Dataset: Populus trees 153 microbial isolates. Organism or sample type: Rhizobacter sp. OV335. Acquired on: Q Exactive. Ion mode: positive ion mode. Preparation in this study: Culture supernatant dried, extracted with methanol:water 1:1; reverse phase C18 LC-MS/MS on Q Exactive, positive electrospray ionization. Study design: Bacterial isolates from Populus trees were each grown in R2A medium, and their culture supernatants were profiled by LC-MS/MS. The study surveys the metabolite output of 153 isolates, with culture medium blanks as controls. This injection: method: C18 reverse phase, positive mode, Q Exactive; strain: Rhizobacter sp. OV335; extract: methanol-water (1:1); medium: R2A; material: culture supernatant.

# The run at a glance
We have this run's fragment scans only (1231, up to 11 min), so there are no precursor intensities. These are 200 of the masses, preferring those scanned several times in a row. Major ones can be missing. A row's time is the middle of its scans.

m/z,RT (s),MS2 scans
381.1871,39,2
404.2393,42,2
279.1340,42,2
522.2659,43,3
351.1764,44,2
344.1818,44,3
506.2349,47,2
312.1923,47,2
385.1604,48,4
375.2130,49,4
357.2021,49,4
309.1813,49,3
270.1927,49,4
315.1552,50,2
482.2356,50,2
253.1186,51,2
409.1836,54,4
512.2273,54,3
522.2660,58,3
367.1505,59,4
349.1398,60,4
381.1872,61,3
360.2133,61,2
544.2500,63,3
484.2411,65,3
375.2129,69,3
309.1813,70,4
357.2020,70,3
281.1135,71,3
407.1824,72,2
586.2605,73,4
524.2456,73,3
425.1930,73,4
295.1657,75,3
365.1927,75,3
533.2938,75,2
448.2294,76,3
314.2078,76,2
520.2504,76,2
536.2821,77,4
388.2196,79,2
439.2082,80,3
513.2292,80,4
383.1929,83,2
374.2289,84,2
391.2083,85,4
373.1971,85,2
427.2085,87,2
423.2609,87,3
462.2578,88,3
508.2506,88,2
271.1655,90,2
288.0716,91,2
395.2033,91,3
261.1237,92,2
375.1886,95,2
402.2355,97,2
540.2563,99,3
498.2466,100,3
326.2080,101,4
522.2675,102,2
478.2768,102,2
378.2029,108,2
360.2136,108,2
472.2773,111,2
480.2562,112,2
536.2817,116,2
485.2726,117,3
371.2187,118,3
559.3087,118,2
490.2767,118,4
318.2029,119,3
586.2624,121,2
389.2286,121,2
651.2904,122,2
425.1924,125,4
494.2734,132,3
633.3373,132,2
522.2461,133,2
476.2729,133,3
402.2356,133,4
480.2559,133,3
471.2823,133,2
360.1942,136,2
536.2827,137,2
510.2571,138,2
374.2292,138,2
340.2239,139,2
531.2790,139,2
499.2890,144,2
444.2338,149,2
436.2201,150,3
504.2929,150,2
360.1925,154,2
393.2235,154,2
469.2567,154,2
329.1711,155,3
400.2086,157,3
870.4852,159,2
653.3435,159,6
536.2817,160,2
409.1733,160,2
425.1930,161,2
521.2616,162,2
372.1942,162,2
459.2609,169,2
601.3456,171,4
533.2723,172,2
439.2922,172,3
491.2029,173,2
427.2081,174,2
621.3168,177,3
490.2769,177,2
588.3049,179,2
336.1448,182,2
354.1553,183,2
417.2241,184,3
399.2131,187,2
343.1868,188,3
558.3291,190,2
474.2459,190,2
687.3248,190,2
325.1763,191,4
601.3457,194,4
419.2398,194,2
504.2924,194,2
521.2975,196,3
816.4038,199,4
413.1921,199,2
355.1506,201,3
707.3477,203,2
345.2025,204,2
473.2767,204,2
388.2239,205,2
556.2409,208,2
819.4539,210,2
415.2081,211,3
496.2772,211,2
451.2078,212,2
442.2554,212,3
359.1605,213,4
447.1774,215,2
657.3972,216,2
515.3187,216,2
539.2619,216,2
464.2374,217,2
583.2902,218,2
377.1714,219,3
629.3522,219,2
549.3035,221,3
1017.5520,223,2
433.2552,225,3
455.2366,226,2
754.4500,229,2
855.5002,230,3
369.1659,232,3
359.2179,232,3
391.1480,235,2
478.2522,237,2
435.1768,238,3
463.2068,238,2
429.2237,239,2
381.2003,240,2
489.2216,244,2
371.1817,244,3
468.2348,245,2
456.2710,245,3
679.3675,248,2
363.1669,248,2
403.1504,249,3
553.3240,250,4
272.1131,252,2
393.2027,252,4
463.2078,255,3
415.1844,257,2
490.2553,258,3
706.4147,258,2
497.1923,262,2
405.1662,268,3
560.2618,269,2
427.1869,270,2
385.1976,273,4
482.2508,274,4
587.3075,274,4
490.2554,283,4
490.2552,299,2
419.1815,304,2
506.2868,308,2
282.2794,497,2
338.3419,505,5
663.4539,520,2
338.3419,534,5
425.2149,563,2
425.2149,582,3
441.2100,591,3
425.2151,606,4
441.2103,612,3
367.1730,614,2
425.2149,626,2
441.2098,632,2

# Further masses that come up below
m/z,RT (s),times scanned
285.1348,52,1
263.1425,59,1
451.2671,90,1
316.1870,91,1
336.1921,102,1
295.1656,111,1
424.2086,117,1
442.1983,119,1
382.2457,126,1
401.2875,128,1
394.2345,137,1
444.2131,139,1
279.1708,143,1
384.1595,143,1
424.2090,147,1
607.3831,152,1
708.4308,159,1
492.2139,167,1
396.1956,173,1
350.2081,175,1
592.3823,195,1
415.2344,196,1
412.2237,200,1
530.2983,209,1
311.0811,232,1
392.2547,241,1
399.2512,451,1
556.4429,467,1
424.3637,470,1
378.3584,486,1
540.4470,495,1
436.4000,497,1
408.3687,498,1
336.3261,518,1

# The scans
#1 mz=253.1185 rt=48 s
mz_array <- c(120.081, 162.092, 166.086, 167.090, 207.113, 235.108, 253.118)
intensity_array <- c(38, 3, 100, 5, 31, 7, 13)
[M+H]+ of C12H16N2O4. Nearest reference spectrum Ser-phe, NC(CO)C(=O)NC(Cc1ccccc1)C(=O)O; the fit is partial, so an isomer is as likely. Class: Organic acids and derivatives / Carboxylic acids and derivatives.
Assigned peaks:
253.118: precursor
235.108: C12H15N2O3+ loss of H2O
207.113: C11H15N2O2+ loss of CH2O2
166.086: C9H12NO2+ loss of C3H5NO2
162.092: C10H12NO+ loss of C2H5NO3

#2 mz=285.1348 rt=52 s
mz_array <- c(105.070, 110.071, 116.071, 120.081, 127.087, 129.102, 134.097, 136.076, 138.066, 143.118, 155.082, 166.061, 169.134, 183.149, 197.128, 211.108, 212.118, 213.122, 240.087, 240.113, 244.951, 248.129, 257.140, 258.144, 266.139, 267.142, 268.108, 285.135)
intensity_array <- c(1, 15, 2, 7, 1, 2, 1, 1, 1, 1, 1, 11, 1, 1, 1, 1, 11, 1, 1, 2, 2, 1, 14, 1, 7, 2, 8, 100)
[M+H]+ of C15H16N4O2; a weak lead is CYCLO(-HIS-PHE), O=C1NC(Cc2cnc[nH]2)C(=O)NC1Cc1ccccc1 or something close to it. Class: Carboxylic acids and derivatives.
Assigned peaks:
285.135: precursor
268.108: C15H14N3O2+ loss of NH3
257.140: C14H17N4O+ loss of CO
240.113: C14H14N3O+ loss of CH3NO
212.118: C13H14N3+ loss of C2H3NO2
166.061: C7H8N3O2+
155.082: C7H11N2O2+
138.066: C6H8N3O+
134.097: C9H12N+
127.087: C6H11N2O+
116.071: C5H10NO2+
110.071: C5H8N3+
105.070: C8H9+

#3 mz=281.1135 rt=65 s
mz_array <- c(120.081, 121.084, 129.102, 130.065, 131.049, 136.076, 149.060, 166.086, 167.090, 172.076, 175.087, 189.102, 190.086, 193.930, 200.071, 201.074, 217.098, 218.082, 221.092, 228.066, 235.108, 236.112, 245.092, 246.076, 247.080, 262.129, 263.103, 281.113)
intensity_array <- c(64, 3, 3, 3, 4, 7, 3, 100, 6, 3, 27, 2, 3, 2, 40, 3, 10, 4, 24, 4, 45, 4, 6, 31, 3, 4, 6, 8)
[M+H]+, C13H16N2O5, c1cccc(CC(N=C(O)C(N)CC(=O)O)C(=O)O)c1, Asp-Phe [level 2]. Belongs to Organic acids and derivatives / Carboxylic acids and derivatives.
Assigned peaks:
281.113: precursor
263.103: C13H15N2O4+ loss of H2O
246.076: C13H12NO4+ loss of H2O + NH3
245.092: C13H13N2O3+ loss of 2 H2O
235.108: C12H15N2O3+ loss of CH2O2
228.066: C13H10NO3+ loss of 2 H2O + NH3
221.092: C11H13N2O3+ (*C(N)C(O)=NC(Cc1ccccc1)C(=O)O)
218.082: C12H12NO3+ loss of CH5NO2
217.098: C12H13N2O2+ loss of CH2O2 + H2O
200.071: C12H10NO2+
190.086: C11H12NO2+ loss of C2H5NO3
189.102: C11H13N2O+ loss of C2H4O4
175.087: C10H11N2O+
172.076: C11H10NO+
166.086: C9H12NO2+
149.060: C9H9O2+ (*C(Cc1ccccc1)C(=O)O)
131.049: C9H7O+
130.065: C9H8N+

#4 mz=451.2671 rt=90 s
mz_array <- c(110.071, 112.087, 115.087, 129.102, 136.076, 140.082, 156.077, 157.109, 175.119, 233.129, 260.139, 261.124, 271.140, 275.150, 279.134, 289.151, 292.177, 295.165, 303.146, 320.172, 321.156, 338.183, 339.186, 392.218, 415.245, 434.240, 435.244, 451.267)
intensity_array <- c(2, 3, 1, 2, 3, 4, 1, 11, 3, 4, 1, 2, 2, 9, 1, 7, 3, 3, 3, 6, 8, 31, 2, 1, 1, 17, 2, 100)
[M+H]+ of C21H34N6O5; a weak lead is Arg-Tyr-Ile, CCC(C)C(NC(=O)C(Cc1ccc(O)cc1)NC(=O)C(N)CCCN=C(N)N)C(=O)O or something close to it. Class: Polypeptides.
Candidates for C21H34N6O5 [M+H]+, with the chance of each:
Arg-Tyr-Ile, CCC(C)C(NC(=O)C(Cc1ccc(O)cc1)NC(=O)C(N)CCCN=C(N)N)C(=O)O: 0.05
Arg-Tyr-Leu, CC(C)CC(NC(=O)C(Cc1ccc(O)cc1)NC(=O)C(N)CCCN=C(N)N)C(=O)O: 0.05
something else: 0.90
Assigned peaks:
451.267: precursor
434.240: C21H32N5O5+ loss of NH3
338.183: C15H24N5O4+
321.156: C15H21N4O4+
320.172: C15H22N5O3+
303.146: C15H19N4O3+
295.165: C15H23N2O4+
292.177: C14H22N5O2+
289.151: C11H21N4O5+
275.150: C14H19N4O2+
271.140: C11H19N4O4+
261.124: C14H17N2O3+
233.129: C13H17N2O2+
175.119: C6H15N4O2+
157.109: C6H13N4O+
140.082: C6H10N3O+
112.087: C5H10N3+
110.071: C5H8N3+

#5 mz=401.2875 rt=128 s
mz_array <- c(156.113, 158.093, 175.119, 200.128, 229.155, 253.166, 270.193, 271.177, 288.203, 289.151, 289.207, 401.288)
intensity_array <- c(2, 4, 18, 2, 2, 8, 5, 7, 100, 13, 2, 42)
[M+H]+ of C18H36N6O4; probably leucylisoleucylarginine, CCC(C)C(NC(=O)C(N)CC(C)C)C(=O)NC(CCCN=C(N)N)C(=O)O or a near isomer. Class: Polypeptides.
Assigned peaks:
401.288: precursor
288.203: C12H26N5O3+
271.177: C12H23N4O3+
270.193: C12H24N5O2+
253.166: C12H21N4O2+
175.119: C6H15N4O2+

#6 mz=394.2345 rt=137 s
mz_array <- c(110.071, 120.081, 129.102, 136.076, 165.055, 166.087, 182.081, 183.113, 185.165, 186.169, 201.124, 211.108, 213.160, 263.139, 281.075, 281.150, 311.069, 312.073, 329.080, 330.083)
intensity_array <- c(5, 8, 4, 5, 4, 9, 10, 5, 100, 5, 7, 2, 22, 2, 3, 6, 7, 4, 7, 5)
[M+H]+ of C20H31N3O5; a weak lead is Val-Leu-Tyr, CC(C)CC(NC(=O)C(N)C(C)C)C(=O)NC(Cc1ccc(O)cc1)C(=O)O or something close to it. Class: Polypeptides.
Assigned peaks:
281.150: C14H21N2O4+
213.160: C11H21N2O2+
201.124: C9H17N2O3+
185.165: C10H21N2O+
183.113: C9H15N2O2+
182.081: C9H12NO3+
166.087: C9H12NO2+
110.071: C5H8N3+

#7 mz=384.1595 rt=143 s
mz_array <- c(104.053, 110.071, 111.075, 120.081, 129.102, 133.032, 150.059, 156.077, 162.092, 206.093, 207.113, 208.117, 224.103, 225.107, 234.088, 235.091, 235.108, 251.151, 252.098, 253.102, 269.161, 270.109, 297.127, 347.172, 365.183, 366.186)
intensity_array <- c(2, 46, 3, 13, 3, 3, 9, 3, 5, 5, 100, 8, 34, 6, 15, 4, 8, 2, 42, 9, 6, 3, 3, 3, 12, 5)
[M+H]+ of C17H25N3O5S; a weak lead is Ser-Phe-Met, CSCCC(NC(=O)C(Cc1ccccc1)NC(=O)C(N)CO)C(=O)O or something close to it. Class: Polypeptides.
Candidates for C17H25N3O5S [M+H]+, with the chance of each:
Ser-Phe-Met, CSCCC(NC(=O)C(Cc1ccccc1)NC(=O)C(N)CO)C(=O)O: 0.37
something else: 0.63
Assigned peaks:
252.098: C11H14N3O4+
235.108: C12H15N2O3+
234.088: C11H12N3O3+
224.103: C10H14N3O3+
207.113: C11H15N2O2+
206.093: C10H12N3O2+
162.092: C10H12NO+
150.059: C5H12NO2S+
110.071: C5H8N3+

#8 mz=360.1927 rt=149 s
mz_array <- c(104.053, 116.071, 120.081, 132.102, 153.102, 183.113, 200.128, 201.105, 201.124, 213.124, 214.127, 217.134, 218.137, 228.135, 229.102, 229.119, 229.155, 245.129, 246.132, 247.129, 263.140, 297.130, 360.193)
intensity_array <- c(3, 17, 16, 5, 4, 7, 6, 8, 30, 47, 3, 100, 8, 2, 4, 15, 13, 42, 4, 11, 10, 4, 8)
[M+H]+ of C19H25N3O4; probably Phe-Pro-Pro, NC(Cc1ccccc1)C(=O)N1CCCC1C(=O)N1CCCC1C(=O)O or a near isomer. Class: Polypeptides.
Assigned peaks:
360.193: precursor
263.140: C14H19N2O3+ loss of C5H7NO
245.129: C14H17N2O2+
229.155: C11H21N2O3+
229.119: C10H17N2O4+
217.134: C13H17N2O+
213.124: C10H17N2O3+
201.124: C9H17N2O3+
200.128: C10H18NO3+
183.113: C9H15N2O2+
153.102: C8H13N2O+
132.102: C6H14NO2+
116.071: C5H10NO2+

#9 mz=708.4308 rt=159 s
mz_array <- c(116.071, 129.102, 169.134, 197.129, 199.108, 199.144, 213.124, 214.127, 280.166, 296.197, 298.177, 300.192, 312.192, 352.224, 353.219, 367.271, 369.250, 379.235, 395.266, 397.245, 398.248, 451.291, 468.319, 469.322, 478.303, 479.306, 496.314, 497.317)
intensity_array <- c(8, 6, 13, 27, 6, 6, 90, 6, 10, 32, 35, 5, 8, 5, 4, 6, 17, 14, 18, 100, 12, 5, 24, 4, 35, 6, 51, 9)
[M+H]+ of C34H57N7O9; probably CC(C)C(NC(=O)C(NC(=O)C1CCCN1C(=O)C(N)C(C)O)C(C)C)C(=O)NC(C(=O)N1CCCC1C(=O)N1CCCC1C(=O)O)C(C)C or a near isomer. Class: Polypeptides.
Assigned peaks:
496.314: C24H42N5O6+
397.245: C19H33N4O5+
395.266: C20H35N4O4+
379.235: C19H31N4O4+
369.250: C18H33N4O4+
367.271: C19H35N4O3+
353.219: C17H29N4O4+
300.192: C14H26N3O4+
296.197: C15H26N3O3+
280.166: C14H22N3O3+
213.124: C10H17N2O3+
199.144: C10H19N2O2+
199.108: C9H15N2O3+
197.129: C10H17N2O2+
169.134: C9H17N2O+
116.071: C5H10NO2+

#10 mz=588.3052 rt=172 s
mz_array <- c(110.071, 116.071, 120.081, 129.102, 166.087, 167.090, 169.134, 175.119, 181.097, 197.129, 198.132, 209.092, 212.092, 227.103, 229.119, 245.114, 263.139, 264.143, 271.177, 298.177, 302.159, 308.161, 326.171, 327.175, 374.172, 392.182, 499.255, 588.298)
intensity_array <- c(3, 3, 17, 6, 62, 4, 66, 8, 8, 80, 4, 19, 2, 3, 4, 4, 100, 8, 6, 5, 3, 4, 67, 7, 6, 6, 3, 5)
[M+H]+ of C29H41N5O8; probably CC(C)C(NC(=O)C1CCCN1)C(=O)NC(CCC(=O)O)C(=O)N1CCCC1C(=O)NC(Cc1ccccc1)C(=O)O or a near isomer. Class: Polypeptides.
Assigned peaks:
588.298: precursor
392.182: C19H26N3O6+
374.172: C19H24N3O5+
326.171: C15H24N3O5+
308.161: C15H22N3O4+
298.177: C14H24N3O4+
271.177: C12H23N4O3+
263.139: C14H19N2O3+
229.119: C10H17N2O4+
209.092: C10H13N2O3+
197.129: C10H17N2O2+
181.097: C9H13N2O2+
175.119: C6H15N4O2+
169.134: C9H17N2O+
166.087: C9H12NO2+

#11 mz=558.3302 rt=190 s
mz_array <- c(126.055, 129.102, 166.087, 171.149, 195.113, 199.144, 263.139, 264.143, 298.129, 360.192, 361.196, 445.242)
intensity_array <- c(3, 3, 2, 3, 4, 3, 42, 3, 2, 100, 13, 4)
[M+H]+ of C29H43N5O6; probably CC(C)C(N)C(=O)NC(C(=O)N1CCCC1C(=O)N1CCCC1C(=O)NC(Cc1ccccc1)C(=O)O)C(C)C or a near isomer. Class: Polypeptides.
Assigned peaks:
360.192: C19H26N3O4+
263.139: C14H19N2O3+
195.113: C10H15N2O2+

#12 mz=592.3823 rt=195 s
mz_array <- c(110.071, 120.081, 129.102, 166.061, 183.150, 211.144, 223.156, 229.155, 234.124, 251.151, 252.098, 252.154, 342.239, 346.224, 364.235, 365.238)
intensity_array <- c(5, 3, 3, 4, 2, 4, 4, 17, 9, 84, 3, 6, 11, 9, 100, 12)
[M+H]+ of C29H49N7O6; a weak lead is CCC(C)C(NC(=O)C1CCCN1C(=O)C(Cc1cnc[nH]1)NC(=O)C(CC(C)C)NC(=O)C(N)CC(C)C)C(=O)O or something close to it. Class: Polypeptides.
Assigned peaks:
364.235: C18H30N5O3+
346.224: C18H28N5O2+
251.151: C12H19N4O2+
234.124: C12H16N3O2+
229.155: C11H21N2O3+
110.071: C5H8N3+

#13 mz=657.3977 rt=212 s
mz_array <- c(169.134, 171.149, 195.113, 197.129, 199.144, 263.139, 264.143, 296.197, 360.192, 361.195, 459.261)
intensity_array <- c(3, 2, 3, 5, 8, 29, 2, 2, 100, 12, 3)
[M+H]+ of C34H52N6O7; probably CC(C)C(N)C(=O)NC(C(=O)NC(C(=O)N1CCCC1C(=O)N1CCCC1C(=O)NC(Cc1ccccc1)C(=O)O)C(C)C)C(C)C or a near isomer. Class: Polypeptides.
Assigned peaks:
360.192: C19H26N3O4+
263.139: C14H19N2O3+
199.144: C10H19N2O2+
197.129: C10H17N2O2+

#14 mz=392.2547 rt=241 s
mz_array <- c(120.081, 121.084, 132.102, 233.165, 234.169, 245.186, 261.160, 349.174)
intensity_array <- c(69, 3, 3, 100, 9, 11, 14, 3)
[M+H]+ of C21H33N3O4; a weak lead is Phe-Leu-Leu, CC(C)CC(NC(=O)C(CC(C)C)NC(=O)C(N)Cc1ccccc1)C(=O)O or something close to it. Class: Polypeptides.
Candidates for C21H33N3O4 [M+H]+, with the chance of each:
Phe-Leu-Leu, CC(C)CC(NC(=O)C(CC(C)C)NC(=O)C(N)Cc1ccccc1)C(=O)O: 0.34
Phe-Leu-Ile, CCC(C)C(NC(=O)C(CC(C)C)NC(=O)C(N)Cc1ccccc1)C(=O)O: 0.14
Phe-Ile-Leu, CCC(C)C(NC(=O)C(N)Cc1ccccc1)C(=O)NC(CC(C)C)C(=O)O: 0.08
Phe-Ile-Ile, CCC(C)C(NC(=O)C(NC(=O)C(N)Cc1ccccc1)C(C)CC)C(=O)O: 0.05
something else: 0.39
Assigned peaks:
261.160: C15H21N2O2+
245.186: C12H25N2O3+
233.165: C14H21N2O+

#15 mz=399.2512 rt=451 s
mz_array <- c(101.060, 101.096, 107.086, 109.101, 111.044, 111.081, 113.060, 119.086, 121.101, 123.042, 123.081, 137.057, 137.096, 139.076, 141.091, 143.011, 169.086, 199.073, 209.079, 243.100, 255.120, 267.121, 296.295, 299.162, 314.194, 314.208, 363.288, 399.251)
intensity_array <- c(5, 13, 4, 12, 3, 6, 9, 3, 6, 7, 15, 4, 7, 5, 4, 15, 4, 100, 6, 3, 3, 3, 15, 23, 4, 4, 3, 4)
[M+H]+ of C18H39O7P, probably Tri(butoxyethyl)phosphate, CCCCOCCOP(=O)(OCCOCCCC)OCCOCCCC. Class: Organic phosphoric acids and derivatives.
Candidates for C18H39O7P [M+H]+, with the chance of each:
Tri(butoxyethyl)phosphate, CCCCOCCOP(=O)(OCCOCCCC)OCCOCCCC: 0.90
something else: 0.10
Assigned peaks:
399.251: precursor
299.162: C12H28O6P+ (*OP(=O)(OCCOCCCC)OCCOCCCC)
199.073: C6H16O5P+
143.011: C2H8O5P+
139.076: C8H11O2+
137.096: C9H13O+
123.081: C8H11O+
121.101: C9H13+
113.060: C6H9O2+
111.081: C7H11O+
109.101: C8H13+
107.086: C8H11+
101.096: C6H13O+ (*CCOCCCC)
101.060: C5H9O2+

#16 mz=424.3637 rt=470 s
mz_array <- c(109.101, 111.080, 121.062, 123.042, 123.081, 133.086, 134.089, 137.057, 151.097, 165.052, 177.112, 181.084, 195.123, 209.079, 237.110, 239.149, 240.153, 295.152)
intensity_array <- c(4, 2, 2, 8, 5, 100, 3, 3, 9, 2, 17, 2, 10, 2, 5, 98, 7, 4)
[M+NH4]+ of C22H46O6; probably Laureth-5, CCCCCCCCCCCCOCCOCCOCCOCCOCCO or a near isomer. Class: Organooxygen compounds.
Candidates for C22H46O6 [M+NH4]+, with the chance of each:
Laureth-5, CCCCCCCCCCCCOCCOCCOCCOCCOCCO: 0.44
CCCCCCCCCCC(C)OCCOCCOCCOCCOCCO: 0.17
CCCCCCCCCC(CC)OCCOCCOCCOCCOCCO: 0.04
CCCCCCCC(CCCC)OCCOCCOCCOCCOCCO: 0.03
something else: 0.32
Assigned peaks:
239.149: C10H23O6+
195.123: C8H19O5+
151.097: C6H15O4+
123.081: C8H11O+
109.101: C8H13+

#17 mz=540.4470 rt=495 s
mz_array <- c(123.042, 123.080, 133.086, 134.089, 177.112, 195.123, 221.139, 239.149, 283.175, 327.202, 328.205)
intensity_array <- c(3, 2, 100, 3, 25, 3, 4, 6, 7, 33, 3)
[M+NH4]+ of C28H58O8; a weak lead is CCCCCCCCCCCCCCOCCOCCOCCOCCOCCOCCOCCO or something close to it. Class: Organooxygen compounds.
Assigned peaks:
327.202: C14H31O8+
283.175: C12H27O7+
239.149: C10H23O6+

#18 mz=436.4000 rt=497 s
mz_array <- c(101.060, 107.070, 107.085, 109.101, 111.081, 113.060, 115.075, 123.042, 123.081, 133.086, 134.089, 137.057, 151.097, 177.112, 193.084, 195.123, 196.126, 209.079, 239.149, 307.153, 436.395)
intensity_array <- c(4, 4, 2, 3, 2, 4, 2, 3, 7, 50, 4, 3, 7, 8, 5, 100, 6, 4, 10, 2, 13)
[M+NH4]+ of C24H50O5; a weak lead is 2-[2-[2-(2-hexadecoxyethoxy)ethoxy]ethoxy]ethanol, CCCCCCCCCCCCCCCCOCCOCCOCCOCCO or something close to it. Class: Organooxygen compounds.
Assigned peaks:
436.395: precursor
195.123: C8H19O5+
151.097: C6H15O4+
123.081: C8H11O+
113.060: C6H9O2+

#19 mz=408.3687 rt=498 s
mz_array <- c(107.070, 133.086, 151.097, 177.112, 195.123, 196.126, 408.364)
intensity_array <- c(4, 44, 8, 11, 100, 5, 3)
[M+NH4]+ of C22H46O5; a weak lead is 2-[2-[2-(2-tetradecoxyethoxy)ethoxy]ethoxy]ethanol, CCCCCCCCCCCCCCOCCOCCOCCOCCO or something close to it. Class: Organooxygen compounds.
Assigned peaks:
195.123: C8H19O5+
151.097: C6H15O4+
107.070: C4H11O3+

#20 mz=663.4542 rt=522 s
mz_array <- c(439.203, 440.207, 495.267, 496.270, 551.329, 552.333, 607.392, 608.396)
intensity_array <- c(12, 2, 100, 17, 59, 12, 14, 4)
[M+H]+ of C42H63O4P, probably Tris(2,4-di-tert-butylphenyl)phosphate, CC(C)(C)c1ccc(OP(=O)(Oc2ccc(C(C)(C)C)cc2C(C)(C)C)Oc2ccc(C(C)(C)C)cc2C(C)(C)C)c(C(C)(C)C)c1. Class: Organic phosphoric acids and derivatives.
Candidates for C42H63O4P [M+H]+, with the chance of each:
Tris(2,4-di-tert-butylphenyl)phosphate, CC(C)(C)c1ccc(OP(=O)(Oc2ccc(C(C)(C)C)cc2C(C)(C)C)Oc2ccc(C(C)(C)C)cc2C(C)(C)C)c(C(C)(C)C)c1: 0.84
something else: 0.16
Assigned peaks:
607.392: C38H56O4P+ loss of C4H8
551.329: C34H48O4P+
495.267: C30H40O4P+
439.203: C26H32O4P+

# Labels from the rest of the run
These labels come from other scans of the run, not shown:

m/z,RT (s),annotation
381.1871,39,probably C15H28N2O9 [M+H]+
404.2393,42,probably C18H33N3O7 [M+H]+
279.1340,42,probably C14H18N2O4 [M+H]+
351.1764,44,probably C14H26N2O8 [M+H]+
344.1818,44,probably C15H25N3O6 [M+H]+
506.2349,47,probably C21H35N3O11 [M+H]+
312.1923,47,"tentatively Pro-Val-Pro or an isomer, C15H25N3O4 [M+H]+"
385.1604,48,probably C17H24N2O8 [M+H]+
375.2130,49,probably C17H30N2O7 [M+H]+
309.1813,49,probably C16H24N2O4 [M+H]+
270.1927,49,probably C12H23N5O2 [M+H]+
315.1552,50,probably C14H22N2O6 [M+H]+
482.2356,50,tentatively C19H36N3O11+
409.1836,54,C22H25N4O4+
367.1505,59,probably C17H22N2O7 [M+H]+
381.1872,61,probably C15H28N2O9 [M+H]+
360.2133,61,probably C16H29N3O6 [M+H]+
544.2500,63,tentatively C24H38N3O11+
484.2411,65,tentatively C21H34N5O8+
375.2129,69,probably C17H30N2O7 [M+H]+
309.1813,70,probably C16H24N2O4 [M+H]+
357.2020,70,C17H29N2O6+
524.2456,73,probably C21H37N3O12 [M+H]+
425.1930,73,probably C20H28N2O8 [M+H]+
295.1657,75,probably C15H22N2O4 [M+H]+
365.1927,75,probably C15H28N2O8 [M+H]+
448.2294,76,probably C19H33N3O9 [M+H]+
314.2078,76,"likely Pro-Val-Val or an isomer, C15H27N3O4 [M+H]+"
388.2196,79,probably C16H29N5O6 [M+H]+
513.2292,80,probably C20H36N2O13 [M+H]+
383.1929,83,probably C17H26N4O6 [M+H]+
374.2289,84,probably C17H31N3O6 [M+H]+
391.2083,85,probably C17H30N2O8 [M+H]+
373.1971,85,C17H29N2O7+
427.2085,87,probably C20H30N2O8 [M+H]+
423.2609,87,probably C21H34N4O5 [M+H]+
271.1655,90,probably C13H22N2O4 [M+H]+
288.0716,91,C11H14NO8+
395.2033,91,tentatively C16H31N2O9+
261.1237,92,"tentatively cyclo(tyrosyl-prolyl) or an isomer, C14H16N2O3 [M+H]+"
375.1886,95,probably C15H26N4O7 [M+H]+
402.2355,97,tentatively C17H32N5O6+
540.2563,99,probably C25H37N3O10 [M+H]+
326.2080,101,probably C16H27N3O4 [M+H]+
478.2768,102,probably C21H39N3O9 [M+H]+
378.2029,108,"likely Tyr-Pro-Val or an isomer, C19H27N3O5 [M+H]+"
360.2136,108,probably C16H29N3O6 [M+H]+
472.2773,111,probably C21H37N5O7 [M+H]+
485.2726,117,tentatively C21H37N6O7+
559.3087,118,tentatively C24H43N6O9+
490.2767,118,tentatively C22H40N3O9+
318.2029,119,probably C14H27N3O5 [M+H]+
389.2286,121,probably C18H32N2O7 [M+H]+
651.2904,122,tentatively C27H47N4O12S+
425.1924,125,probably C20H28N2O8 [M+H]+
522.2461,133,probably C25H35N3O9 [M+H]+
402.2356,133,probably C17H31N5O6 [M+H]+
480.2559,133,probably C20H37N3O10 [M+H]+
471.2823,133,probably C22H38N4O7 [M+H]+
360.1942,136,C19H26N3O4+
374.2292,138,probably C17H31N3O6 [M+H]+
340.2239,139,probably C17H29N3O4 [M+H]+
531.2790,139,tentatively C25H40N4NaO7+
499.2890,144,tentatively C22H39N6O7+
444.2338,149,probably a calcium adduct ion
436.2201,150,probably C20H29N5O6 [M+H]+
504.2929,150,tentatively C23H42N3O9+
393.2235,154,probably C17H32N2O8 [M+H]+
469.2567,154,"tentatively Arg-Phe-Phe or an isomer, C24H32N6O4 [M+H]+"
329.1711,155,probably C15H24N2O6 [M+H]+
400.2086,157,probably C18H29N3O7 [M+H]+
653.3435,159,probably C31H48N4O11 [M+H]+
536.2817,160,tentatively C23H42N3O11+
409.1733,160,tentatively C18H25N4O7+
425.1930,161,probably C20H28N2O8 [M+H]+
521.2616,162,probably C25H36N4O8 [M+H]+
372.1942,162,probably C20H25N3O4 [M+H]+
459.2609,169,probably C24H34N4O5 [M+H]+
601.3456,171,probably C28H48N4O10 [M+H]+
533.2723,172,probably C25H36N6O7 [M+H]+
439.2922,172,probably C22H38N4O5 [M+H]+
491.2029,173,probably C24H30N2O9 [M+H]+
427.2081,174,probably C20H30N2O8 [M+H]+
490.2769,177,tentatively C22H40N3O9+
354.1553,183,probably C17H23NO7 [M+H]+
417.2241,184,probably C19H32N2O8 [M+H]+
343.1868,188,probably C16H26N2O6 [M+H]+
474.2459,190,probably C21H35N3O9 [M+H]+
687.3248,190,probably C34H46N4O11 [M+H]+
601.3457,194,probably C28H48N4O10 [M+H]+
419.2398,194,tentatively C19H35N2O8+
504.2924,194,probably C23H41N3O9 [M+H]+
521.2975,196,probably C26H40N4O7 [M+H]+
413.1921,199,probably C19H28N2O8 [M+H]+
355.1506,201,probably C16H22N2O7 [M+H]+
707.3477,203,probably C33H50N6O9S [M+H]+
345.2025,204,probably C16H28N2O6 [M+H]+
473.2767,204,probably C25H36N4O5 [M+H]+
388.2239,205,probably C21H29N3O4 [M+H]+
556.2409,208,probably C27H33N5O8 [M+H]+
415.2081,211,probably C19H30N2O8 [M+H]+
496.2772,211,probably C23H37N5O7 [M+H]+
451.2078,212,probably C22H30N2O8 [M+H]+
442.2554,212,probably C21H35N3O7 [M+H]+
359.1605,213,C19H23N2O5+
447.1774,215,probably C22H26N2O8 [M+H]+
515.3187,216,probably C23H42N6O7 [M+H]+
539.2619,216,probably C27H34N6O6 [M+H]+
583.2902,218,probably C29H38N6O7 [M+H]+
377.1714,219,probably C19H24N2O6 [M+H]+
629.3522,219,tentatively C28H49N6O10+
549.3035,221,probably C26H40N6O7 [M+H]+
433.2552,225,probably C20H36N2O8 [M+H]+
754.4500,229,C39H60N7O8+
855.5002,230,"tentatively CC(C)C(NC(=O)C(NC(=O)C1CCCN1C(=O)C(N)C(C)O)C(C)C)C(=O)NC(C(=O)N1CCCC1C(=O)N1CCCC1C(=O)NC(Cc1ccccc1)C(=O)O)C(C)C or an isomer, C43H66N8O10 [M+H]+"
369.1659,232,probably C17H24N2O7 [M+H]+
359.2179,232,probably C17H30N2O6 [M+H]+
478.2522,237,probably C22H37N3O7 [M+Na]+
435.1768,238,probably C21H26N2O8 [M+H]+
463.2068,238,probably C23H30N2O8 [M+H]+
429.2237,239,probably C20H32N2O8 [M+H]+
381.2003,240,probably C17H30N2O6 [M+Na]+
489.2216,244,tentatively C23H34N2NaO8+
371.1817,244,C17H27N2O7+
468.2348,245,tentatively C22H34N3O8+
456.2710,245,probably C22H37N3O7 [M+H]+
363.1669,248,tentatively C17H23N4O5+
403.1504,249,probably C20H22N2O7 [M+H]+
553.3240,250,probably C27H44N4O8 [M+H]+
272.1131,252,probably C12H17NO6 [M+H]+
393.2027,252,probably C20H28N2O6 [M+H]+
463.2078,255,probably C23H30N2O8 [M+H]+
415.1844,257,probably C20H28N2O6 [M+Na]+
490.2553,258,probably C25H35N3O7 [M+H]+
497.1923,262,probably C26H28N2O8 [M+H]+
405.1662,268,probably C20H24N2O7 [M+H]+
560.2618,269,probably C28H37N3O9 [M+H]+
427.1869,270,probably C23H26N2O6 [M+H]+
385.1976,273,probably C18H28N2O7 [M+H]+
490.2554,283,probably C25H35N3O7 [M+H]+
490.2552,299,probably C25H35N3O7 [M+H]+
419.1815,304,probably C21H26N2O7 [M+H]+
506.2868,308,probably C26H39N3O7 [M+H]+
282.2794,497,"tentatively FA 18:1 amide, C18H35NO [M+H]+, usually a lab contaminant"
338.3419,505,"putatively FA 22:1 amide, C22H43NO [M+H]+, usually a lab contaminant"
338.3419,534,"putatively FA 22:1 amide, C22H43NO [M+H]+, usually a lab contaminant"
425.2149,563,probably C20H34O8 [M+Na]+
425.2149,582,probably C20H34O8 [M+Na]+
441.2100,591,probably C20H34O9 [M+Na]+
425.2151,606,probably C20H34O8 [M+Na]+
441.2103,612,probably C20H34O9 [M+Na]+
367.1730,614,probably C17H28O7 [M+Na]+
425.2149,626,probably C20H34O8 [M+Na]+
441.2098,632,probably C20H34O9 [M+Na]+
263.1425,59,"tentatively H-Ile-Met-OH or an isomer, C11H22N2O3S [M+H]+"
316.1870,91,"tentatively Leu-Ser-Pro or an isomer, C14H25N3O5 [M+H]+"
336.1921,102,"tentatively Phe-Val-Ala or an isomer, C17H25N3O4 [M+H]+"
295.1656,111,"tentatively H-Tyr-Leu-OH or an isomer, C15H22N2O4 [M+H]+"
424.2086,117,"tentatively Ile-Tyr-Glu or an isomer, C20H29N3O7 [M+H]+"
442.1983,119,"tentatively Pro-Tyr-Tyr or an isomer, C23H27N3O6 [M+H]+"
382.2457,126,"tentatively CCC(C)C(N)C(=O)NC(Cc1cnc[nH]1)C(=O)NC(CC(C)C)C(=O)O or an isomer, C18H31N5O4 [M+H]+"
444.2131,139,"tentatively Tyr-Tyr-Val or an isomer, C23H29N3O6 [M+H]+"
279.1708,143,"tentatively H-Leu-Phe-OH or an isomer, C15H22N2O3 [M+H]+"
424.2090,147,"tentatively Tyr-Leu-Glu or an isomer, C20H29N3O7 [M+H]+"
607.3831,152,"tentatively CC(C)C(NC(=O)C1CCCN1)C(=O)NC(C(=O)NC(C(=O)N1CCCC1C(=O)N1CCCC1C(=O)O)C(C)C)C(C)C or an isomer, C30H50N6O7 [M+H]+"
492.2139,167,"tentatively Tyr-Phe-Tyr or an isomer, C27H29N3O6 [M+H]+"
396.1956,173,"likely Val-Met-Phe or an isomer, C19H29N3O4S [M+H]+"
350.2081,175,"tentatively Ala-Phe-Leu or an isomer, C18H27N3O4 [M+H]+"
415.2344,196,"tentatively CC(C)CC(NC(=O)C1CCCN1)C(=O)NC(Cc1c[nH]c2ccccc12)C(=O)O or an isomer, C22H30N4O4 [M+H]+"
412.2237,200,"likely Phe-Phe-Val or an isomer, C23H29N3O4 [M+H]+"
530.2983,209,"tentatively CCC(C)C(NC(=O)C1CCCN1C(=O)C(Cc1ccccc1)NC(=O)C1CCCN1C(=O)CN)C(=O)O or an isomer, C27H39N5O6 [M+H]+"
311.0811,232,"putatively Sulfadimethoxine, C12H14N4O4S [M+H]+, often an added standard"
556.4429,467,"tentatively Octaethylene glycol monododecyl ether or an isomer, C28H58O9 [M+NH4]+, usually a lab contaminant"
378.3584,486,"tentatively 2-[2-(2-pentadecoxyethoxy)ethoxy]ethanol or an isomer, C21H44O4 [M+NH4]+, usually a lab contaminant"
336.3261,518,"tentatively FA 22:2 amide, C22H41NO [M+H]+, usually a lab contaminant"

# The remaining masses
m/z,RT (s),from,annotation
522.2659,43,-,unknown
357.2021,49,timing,probably [M+H-H2O]+ of the molecule that gives 375.2130 (C17H30N2O7)
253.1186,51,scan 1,"tentatively Ser-phe or an isomer, C12H16N2O4 [M+H]+"
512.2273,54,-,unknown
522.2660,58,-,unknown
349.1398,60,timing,probably [M+H-H2O]+ of the molecule that gives 367.1505 (C17H22N2O7)
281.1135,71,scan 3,"putatively Asp-Phe, C13H16N2O5 [M+H]+"
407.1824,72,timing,probably [M+H-H2O]+ of the molecule that gives 425.1930 (C20H28N2O8)
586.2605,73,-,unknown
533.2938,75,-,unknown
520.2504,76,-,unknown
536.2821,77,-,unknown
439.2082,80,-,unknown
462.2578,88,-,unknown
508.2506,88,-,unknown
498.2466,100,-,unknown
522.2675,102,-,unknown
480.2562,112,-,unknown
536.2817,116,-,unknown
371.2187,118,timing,probably [M+H-H2O]+ of the molecule that gives 389.2286 (C18H32N2O7)
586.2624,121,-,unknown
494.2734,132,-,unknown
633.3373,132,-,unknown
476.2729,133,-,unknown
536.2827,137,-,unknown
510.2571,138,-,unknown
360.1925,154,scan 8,"likely Phe-Pro-Pro or an isomer, C19H25N3O4 [M+H]+"
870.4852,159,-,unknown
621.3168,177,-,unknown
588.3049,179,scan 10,"likely CC(C)C(NC(=O)C1CCCN1)C(=O)NC(CCC(=O)O)C(=O)N1CCCC1C(=O)NC(Cc1ccccc1)C(=O)O or an isomer, C29H41N5O8 [M+H]+"
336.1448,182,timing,probably [M+H-H2O]+ of the molecule that gives 354.1553 (C17H23NO7)
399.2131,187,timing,probably [M+H-H2O]+ of the molecule that gives 417.2241 (C19H32N2O8)
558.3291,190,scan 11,"likely CC(C)C(N)C(=O)NC(C(=O)N1CCCC1C(=O)N1CCCC1C(=O)NC(Cc1ccccc1)C(=O)O)C(C)C or an isomer, C29H43N5O6 [M+H]+"
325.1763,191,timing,probably [M+H-H2O]+ of the molecule that gives 343.1868 (C16H26N2O6)
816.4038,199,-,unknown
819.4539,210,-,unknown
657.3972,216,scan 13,"likely CC(C)C(N)C(=O)NC(C(=O)NC(C(=O)N1CCCC1C(=O)N1CCCC1C(=O)NC(Cc1ccccc1)C(=O)O)C(C)C)C(C)C or an isomer, C34H52N6O7 [M+H]+"
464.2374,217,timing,probably [M+Na]+ of the molecule that gives 442.2554 (C21H35N3O7)
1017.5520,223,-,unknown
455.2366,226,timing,probably [M+Na]+ of the molecule that gives 433.2552 (C20H36N2O8)
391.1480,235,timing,probably [M+Na]+ of the molecule that gives 369.1659 (C17H24N2O7)
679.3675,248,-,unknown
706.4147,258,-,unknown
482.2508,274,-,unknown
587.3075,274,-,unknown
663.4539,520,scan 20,"likely Tris(2,4-di-tert-butylphenyl)phosphate, C42H63O4P [M+H]+, usually a lab contaminant"
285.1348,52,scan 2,"tentatively CYCLO(-HIS-PHE) or an isomer, C15H16N4O2 [M+H]+"
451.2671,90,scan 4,"tentatively Arg-Tyr-Ile or an isomer, C21H34N6O5 [M+H]+"
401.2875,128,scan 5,"likely leucylisoleucylarginine or an isomer, C18H36N6O4 [M+H]+"
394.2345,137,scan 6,"tentatively Val-Leu-Tyr or an isomer, C20H31N3O5 [M+H]+"
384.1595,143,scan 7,"tentatively Ser-Phe-Met or an isomer, C17H25N3O5S [M+H]+"
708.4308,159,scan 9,"likely CC(C)C(NC(=O)C(NC(=O)C1CCCN1C(=O)C(N)C(C)O)C(C)C)C(=O)NC(C(=O)N1CCCC1C(=O)N1CCCC1C(=O)O)C(C)C or an isomer, C34H57N7O9 [M+H]+"
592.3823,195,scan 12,"tentatively CCC(C)C(NC(=O)C1CCCN1C(=O)C(Cc1cnc[nH]1)NC(=O)C(CC(C)C)NC(=O)C(N)CC(C)C)C(=O)O or an isomer, C29H49N7O6 [M+H]+"
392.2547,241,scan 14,"tentatively Phe-Leu-Leu or an isomer, C21H33N3O4 [M+H]+"
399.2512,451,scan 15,"likely Tri(butoxyethyl)phosphate, C18H39O7P [M+H]+, usually a lab contaminant"
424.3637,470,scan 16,"likely Laureth-5 or an isomer, C22H46O6 [M+NH4]+, usually a lab contaminant"
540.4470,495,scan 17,"tentatively CCCCCCCCCCCCCCOCCOCCOCCOCCOCCOCCOCCO or an isomer, C28H58O8 [M+NH4]+, usually a lab contaminant"
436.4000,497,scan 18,"tentatively 2-[2-[2-(2-hexadecoxyethoxy)ethoxy]ethoxy]ethanol or an isomer, C24H50O5 [M+NH4]+, usually a lab contaminant"
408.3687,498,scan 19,"tentatively 2-[2-[2-(2-tetradecoxyethoxy)ethoxy]ethoxy]ethanol or an isomer, C22H46O5 [M+NH4]+, usually a lab contaminant"

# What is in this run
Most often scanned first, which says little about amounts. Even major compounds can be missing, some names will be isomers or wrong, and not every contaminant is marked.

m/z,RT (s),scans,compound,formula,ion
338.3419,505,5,"putatively FA 22:1 amide, usually a lab contaminant",C22H43NO,[M+H]+
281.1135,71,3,putatively Asp-Phe,C13H16N2O5,[M+H]+
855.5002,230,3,tentatively CC(C)C(NC(=O)C(NC(=O)C1CCCN1C(=O)C(N)C(C)O)C(C)C)C(=O)NC(C(=O)N1CCCC1C(=O)N1CCCC1C(=O)NC(Cc1ccccc1)C(=O)O)C(C)C or an isomer,C43H66N8O10,[M+H]+
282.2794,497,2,"tentatively FA 18:1 amide, usually a lab contaminant",C18H35NO,[M+H]+
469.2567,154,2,tentatively Arg-Phe-Phe or an isomer,C24H32N6O4,[M+H]+
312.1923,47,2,tentatively Pro-Val-Pro or an isomer,C15H25N3O4,[M+H]+
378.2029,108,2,likely Tyr-Pro-Val or an isomer,C19H27N3O5,[M+H]+
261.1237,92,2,tentatively cyclo(tyrosyl-prolyl) or an isomer,C14H16N2O3,[M+H]+
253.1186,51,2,tentatively Ser-phe or an isomer,C12H16N2O4,[M+H]+
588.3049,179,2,likely CC(C)C(NC(=O)C1CCCN1)C(=O)NC(CCC(=O)O)C(=O)N1CCCC1C(=O)NC(Cc1ccccc1)C(=O)O or an isomer,C29H41N5O8,[M+H]+
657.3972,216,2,likely CC(C)C(N)C(=O)NC(C(=O)NC(C(=O)N1CCCC1C(=O)N1CCCC1C(=O)NC(Cc1ccccc1)C(=O)O)C(C)C)C(C)C or an isomer,C34H52N6O7,[M+H]+
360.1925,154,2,likely Phe-Pro-Pro or an isomer,C19H25N3O4,[M+H]+
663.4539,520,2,"likely Tris(2,4-di-tert-butylphenyl)phosphate, usually a lab contaminant",C42H63O4P,[M+H]+
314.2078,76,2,likely Pro-Val-Val or an isomer,C15H27N3O4,[M+H]+
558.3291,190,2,likely CC(C)C(N)C(=O)NC(C(=O)N1CCCC1C(=O)N1CCCC1C(=O)NC(Cc1ccccc1)C(=O)O)C(C)C or an isomer,C29H43N5O6,[M+H]+
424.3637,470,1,"likely Laureth-5 or an isomer, usually a lab contaminant",C22H46O6,[M+NH4]+
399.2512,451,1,"likely Tri(butoxyethyl)phosphate, usually a lab contaminant",C18H39O7P,[M+H]+
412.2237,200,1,likely Phe-Phe-Val or an isomer,C23H29N3O4,[M+H]+
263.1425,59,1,tentatively H-Ile-Met-OH or an isomer,C11H22N2O3S,[M+H]+
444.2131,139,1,tentatively Tyr-Tyr-Val or an isomer,C23H29N3O6,[M+H]+
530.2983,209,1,tentatively CCC(C)C(NC(=O)C1CCCN1C(=O)C(Cc1ccccc1)NC(=O)C1CCCN1C(=O)CN)C(=O)O or an isomer,C27H39N5O6,[M+H]+
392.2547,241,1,tentatively Phe-Leu-Leu or an isomer,C21H33N3O4,[M+H]+
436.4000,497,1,"tentatively 2-[2-[2-(2-hexadecoxyethoxy)ethoxy]ethoxy]ethanol or an isomer, usually a lab contaminant",C24H50O5,[M+NH4]+
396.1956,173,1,likely Val-Met-Phe or an isomer,C19H29N3O4S,[M+H]+
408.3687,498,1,"tentatively 2-[2-[2-(2-tetradecoxyethoxy)ethoxy]ethoxy]ethanol or an isomer, usually a lab contaminant",C22H46O5,[M+NH4]+
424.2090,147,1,tentatively Tyr-Leu-Glu or an isomer,C20H29N3O7,[M+H]+
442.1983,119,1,tentatively Pro-Tyr-Tyr or an isomer,C23H27N3O6,[M+H]+
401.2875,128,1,likely leucylisoleucylarginine or an isomer,C18H36N6O4,[M+H]+
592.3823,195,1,tentatively CCC(C)C(NC(=O)C1CCCN1C(=O)C(Cc1cnc[nH]1)NC(=O)C(CC(C)C)NC(=O)C(N)CC(C)C)C(=O)O or an isomer,C29H49N7O6,[M+H]+
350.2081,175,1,tentatively Ala-Phe-Leu or an isomer,C18H27N3O4,[M+H]+
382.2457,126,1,tentatively CCC(C)C(N)C(=O)NC(Cc1cnc[nH]1)C(=O)NC(CC(C)C)C(=O)O or an isomer,C18H31N5O4,[M+H]+
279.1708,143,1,tentatively H-Leu-Phe-OH or an isomer,C15H22N2O3,[M+H]+
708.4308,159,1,likely CC(C)C(NC(=O)C(NC(=O)C1CCCN1C(=O)C(N)C(C)O)C(C)C)C(=O)NC(C(=O)N1CCCC1C(=O)N1CCCC1C(=O)O)C(C)C or an isomer,C34H57N7O9,[M+H]+
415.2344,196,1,tentatively CC(C)CC(NC(=O)C1CCCN1)C(=O)NC(Cc1c[nH]c2ccccc12)C(=O)O or an isomer,C22H30N4O4,[M+H]+
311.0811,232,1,"putatively Sulfadimethoxine, often an added standard",C12H14N4O4S,[M+H]+
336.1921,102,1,tentatively Phe-Val-Ala or an isomer,C17H25N3O4,[M+H]+
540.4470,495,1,"tentatively CCCCCCCCCCCCCCOCCOCCOCCOCCOCCOCCOCCO or an isomer, usually a lab contaminant",C28H58O8,[M+NH4]+
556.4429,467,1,"tentatively Octaethylene glycol monododecyl ether or an isomer, usually a lab contaminant",C28H58O9,[M+NH4]+
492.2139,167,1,tentatively Tyr-Phe-Tyr or an isomer,C27H29N3O6,[M+H]+
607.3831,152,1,tentatively CC(C)C(NC(=O)C1CCCN1)C(=O)NC(C(=O)NC(C(=O)N1CCCC1C(=O)N1CCCC1C(=O)O)C(C)C)C(C)C or an isomer,C30H50N6O7,[M+H]+
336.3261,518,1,"tentatively FA 22:2 amide, usually a lab contaminant",C22H41NO,[M+H]+
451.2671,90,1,tentatively Arg-Tyr-Ile or an isomer,C21H34N6O5,[M+H]+
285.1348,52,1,tentatively CYCLO(-HIS-PHE) or an isomer,C15H16N4O2,[M+H]+
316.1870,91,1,tentatively Leu-Ser-Pro or an isomer,C14H25N3O5,[M+H]+
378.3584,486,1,"tentatively 2-[2-(2-pentadecoxyethoxy)ethoxy]ethanol or an isomer, usually a lab contaminant",C21H44O4,[M+NH4]+
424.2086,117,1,tentatively Ile-Tyr-Glu or an isomer,C20H29N3O7,[M+H]+
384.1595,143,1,tentatively Ser-Phe-Met or an isomer,C17H25N3O5S,[M+H]+
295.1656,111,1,tentatively H-Tyr-Leu-OH or an isomer,C15H22N2O4,[M+H]+
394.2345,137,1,tentatively Val-Leu-Tyr or an isomer,C20H31N3O5,[M+H]+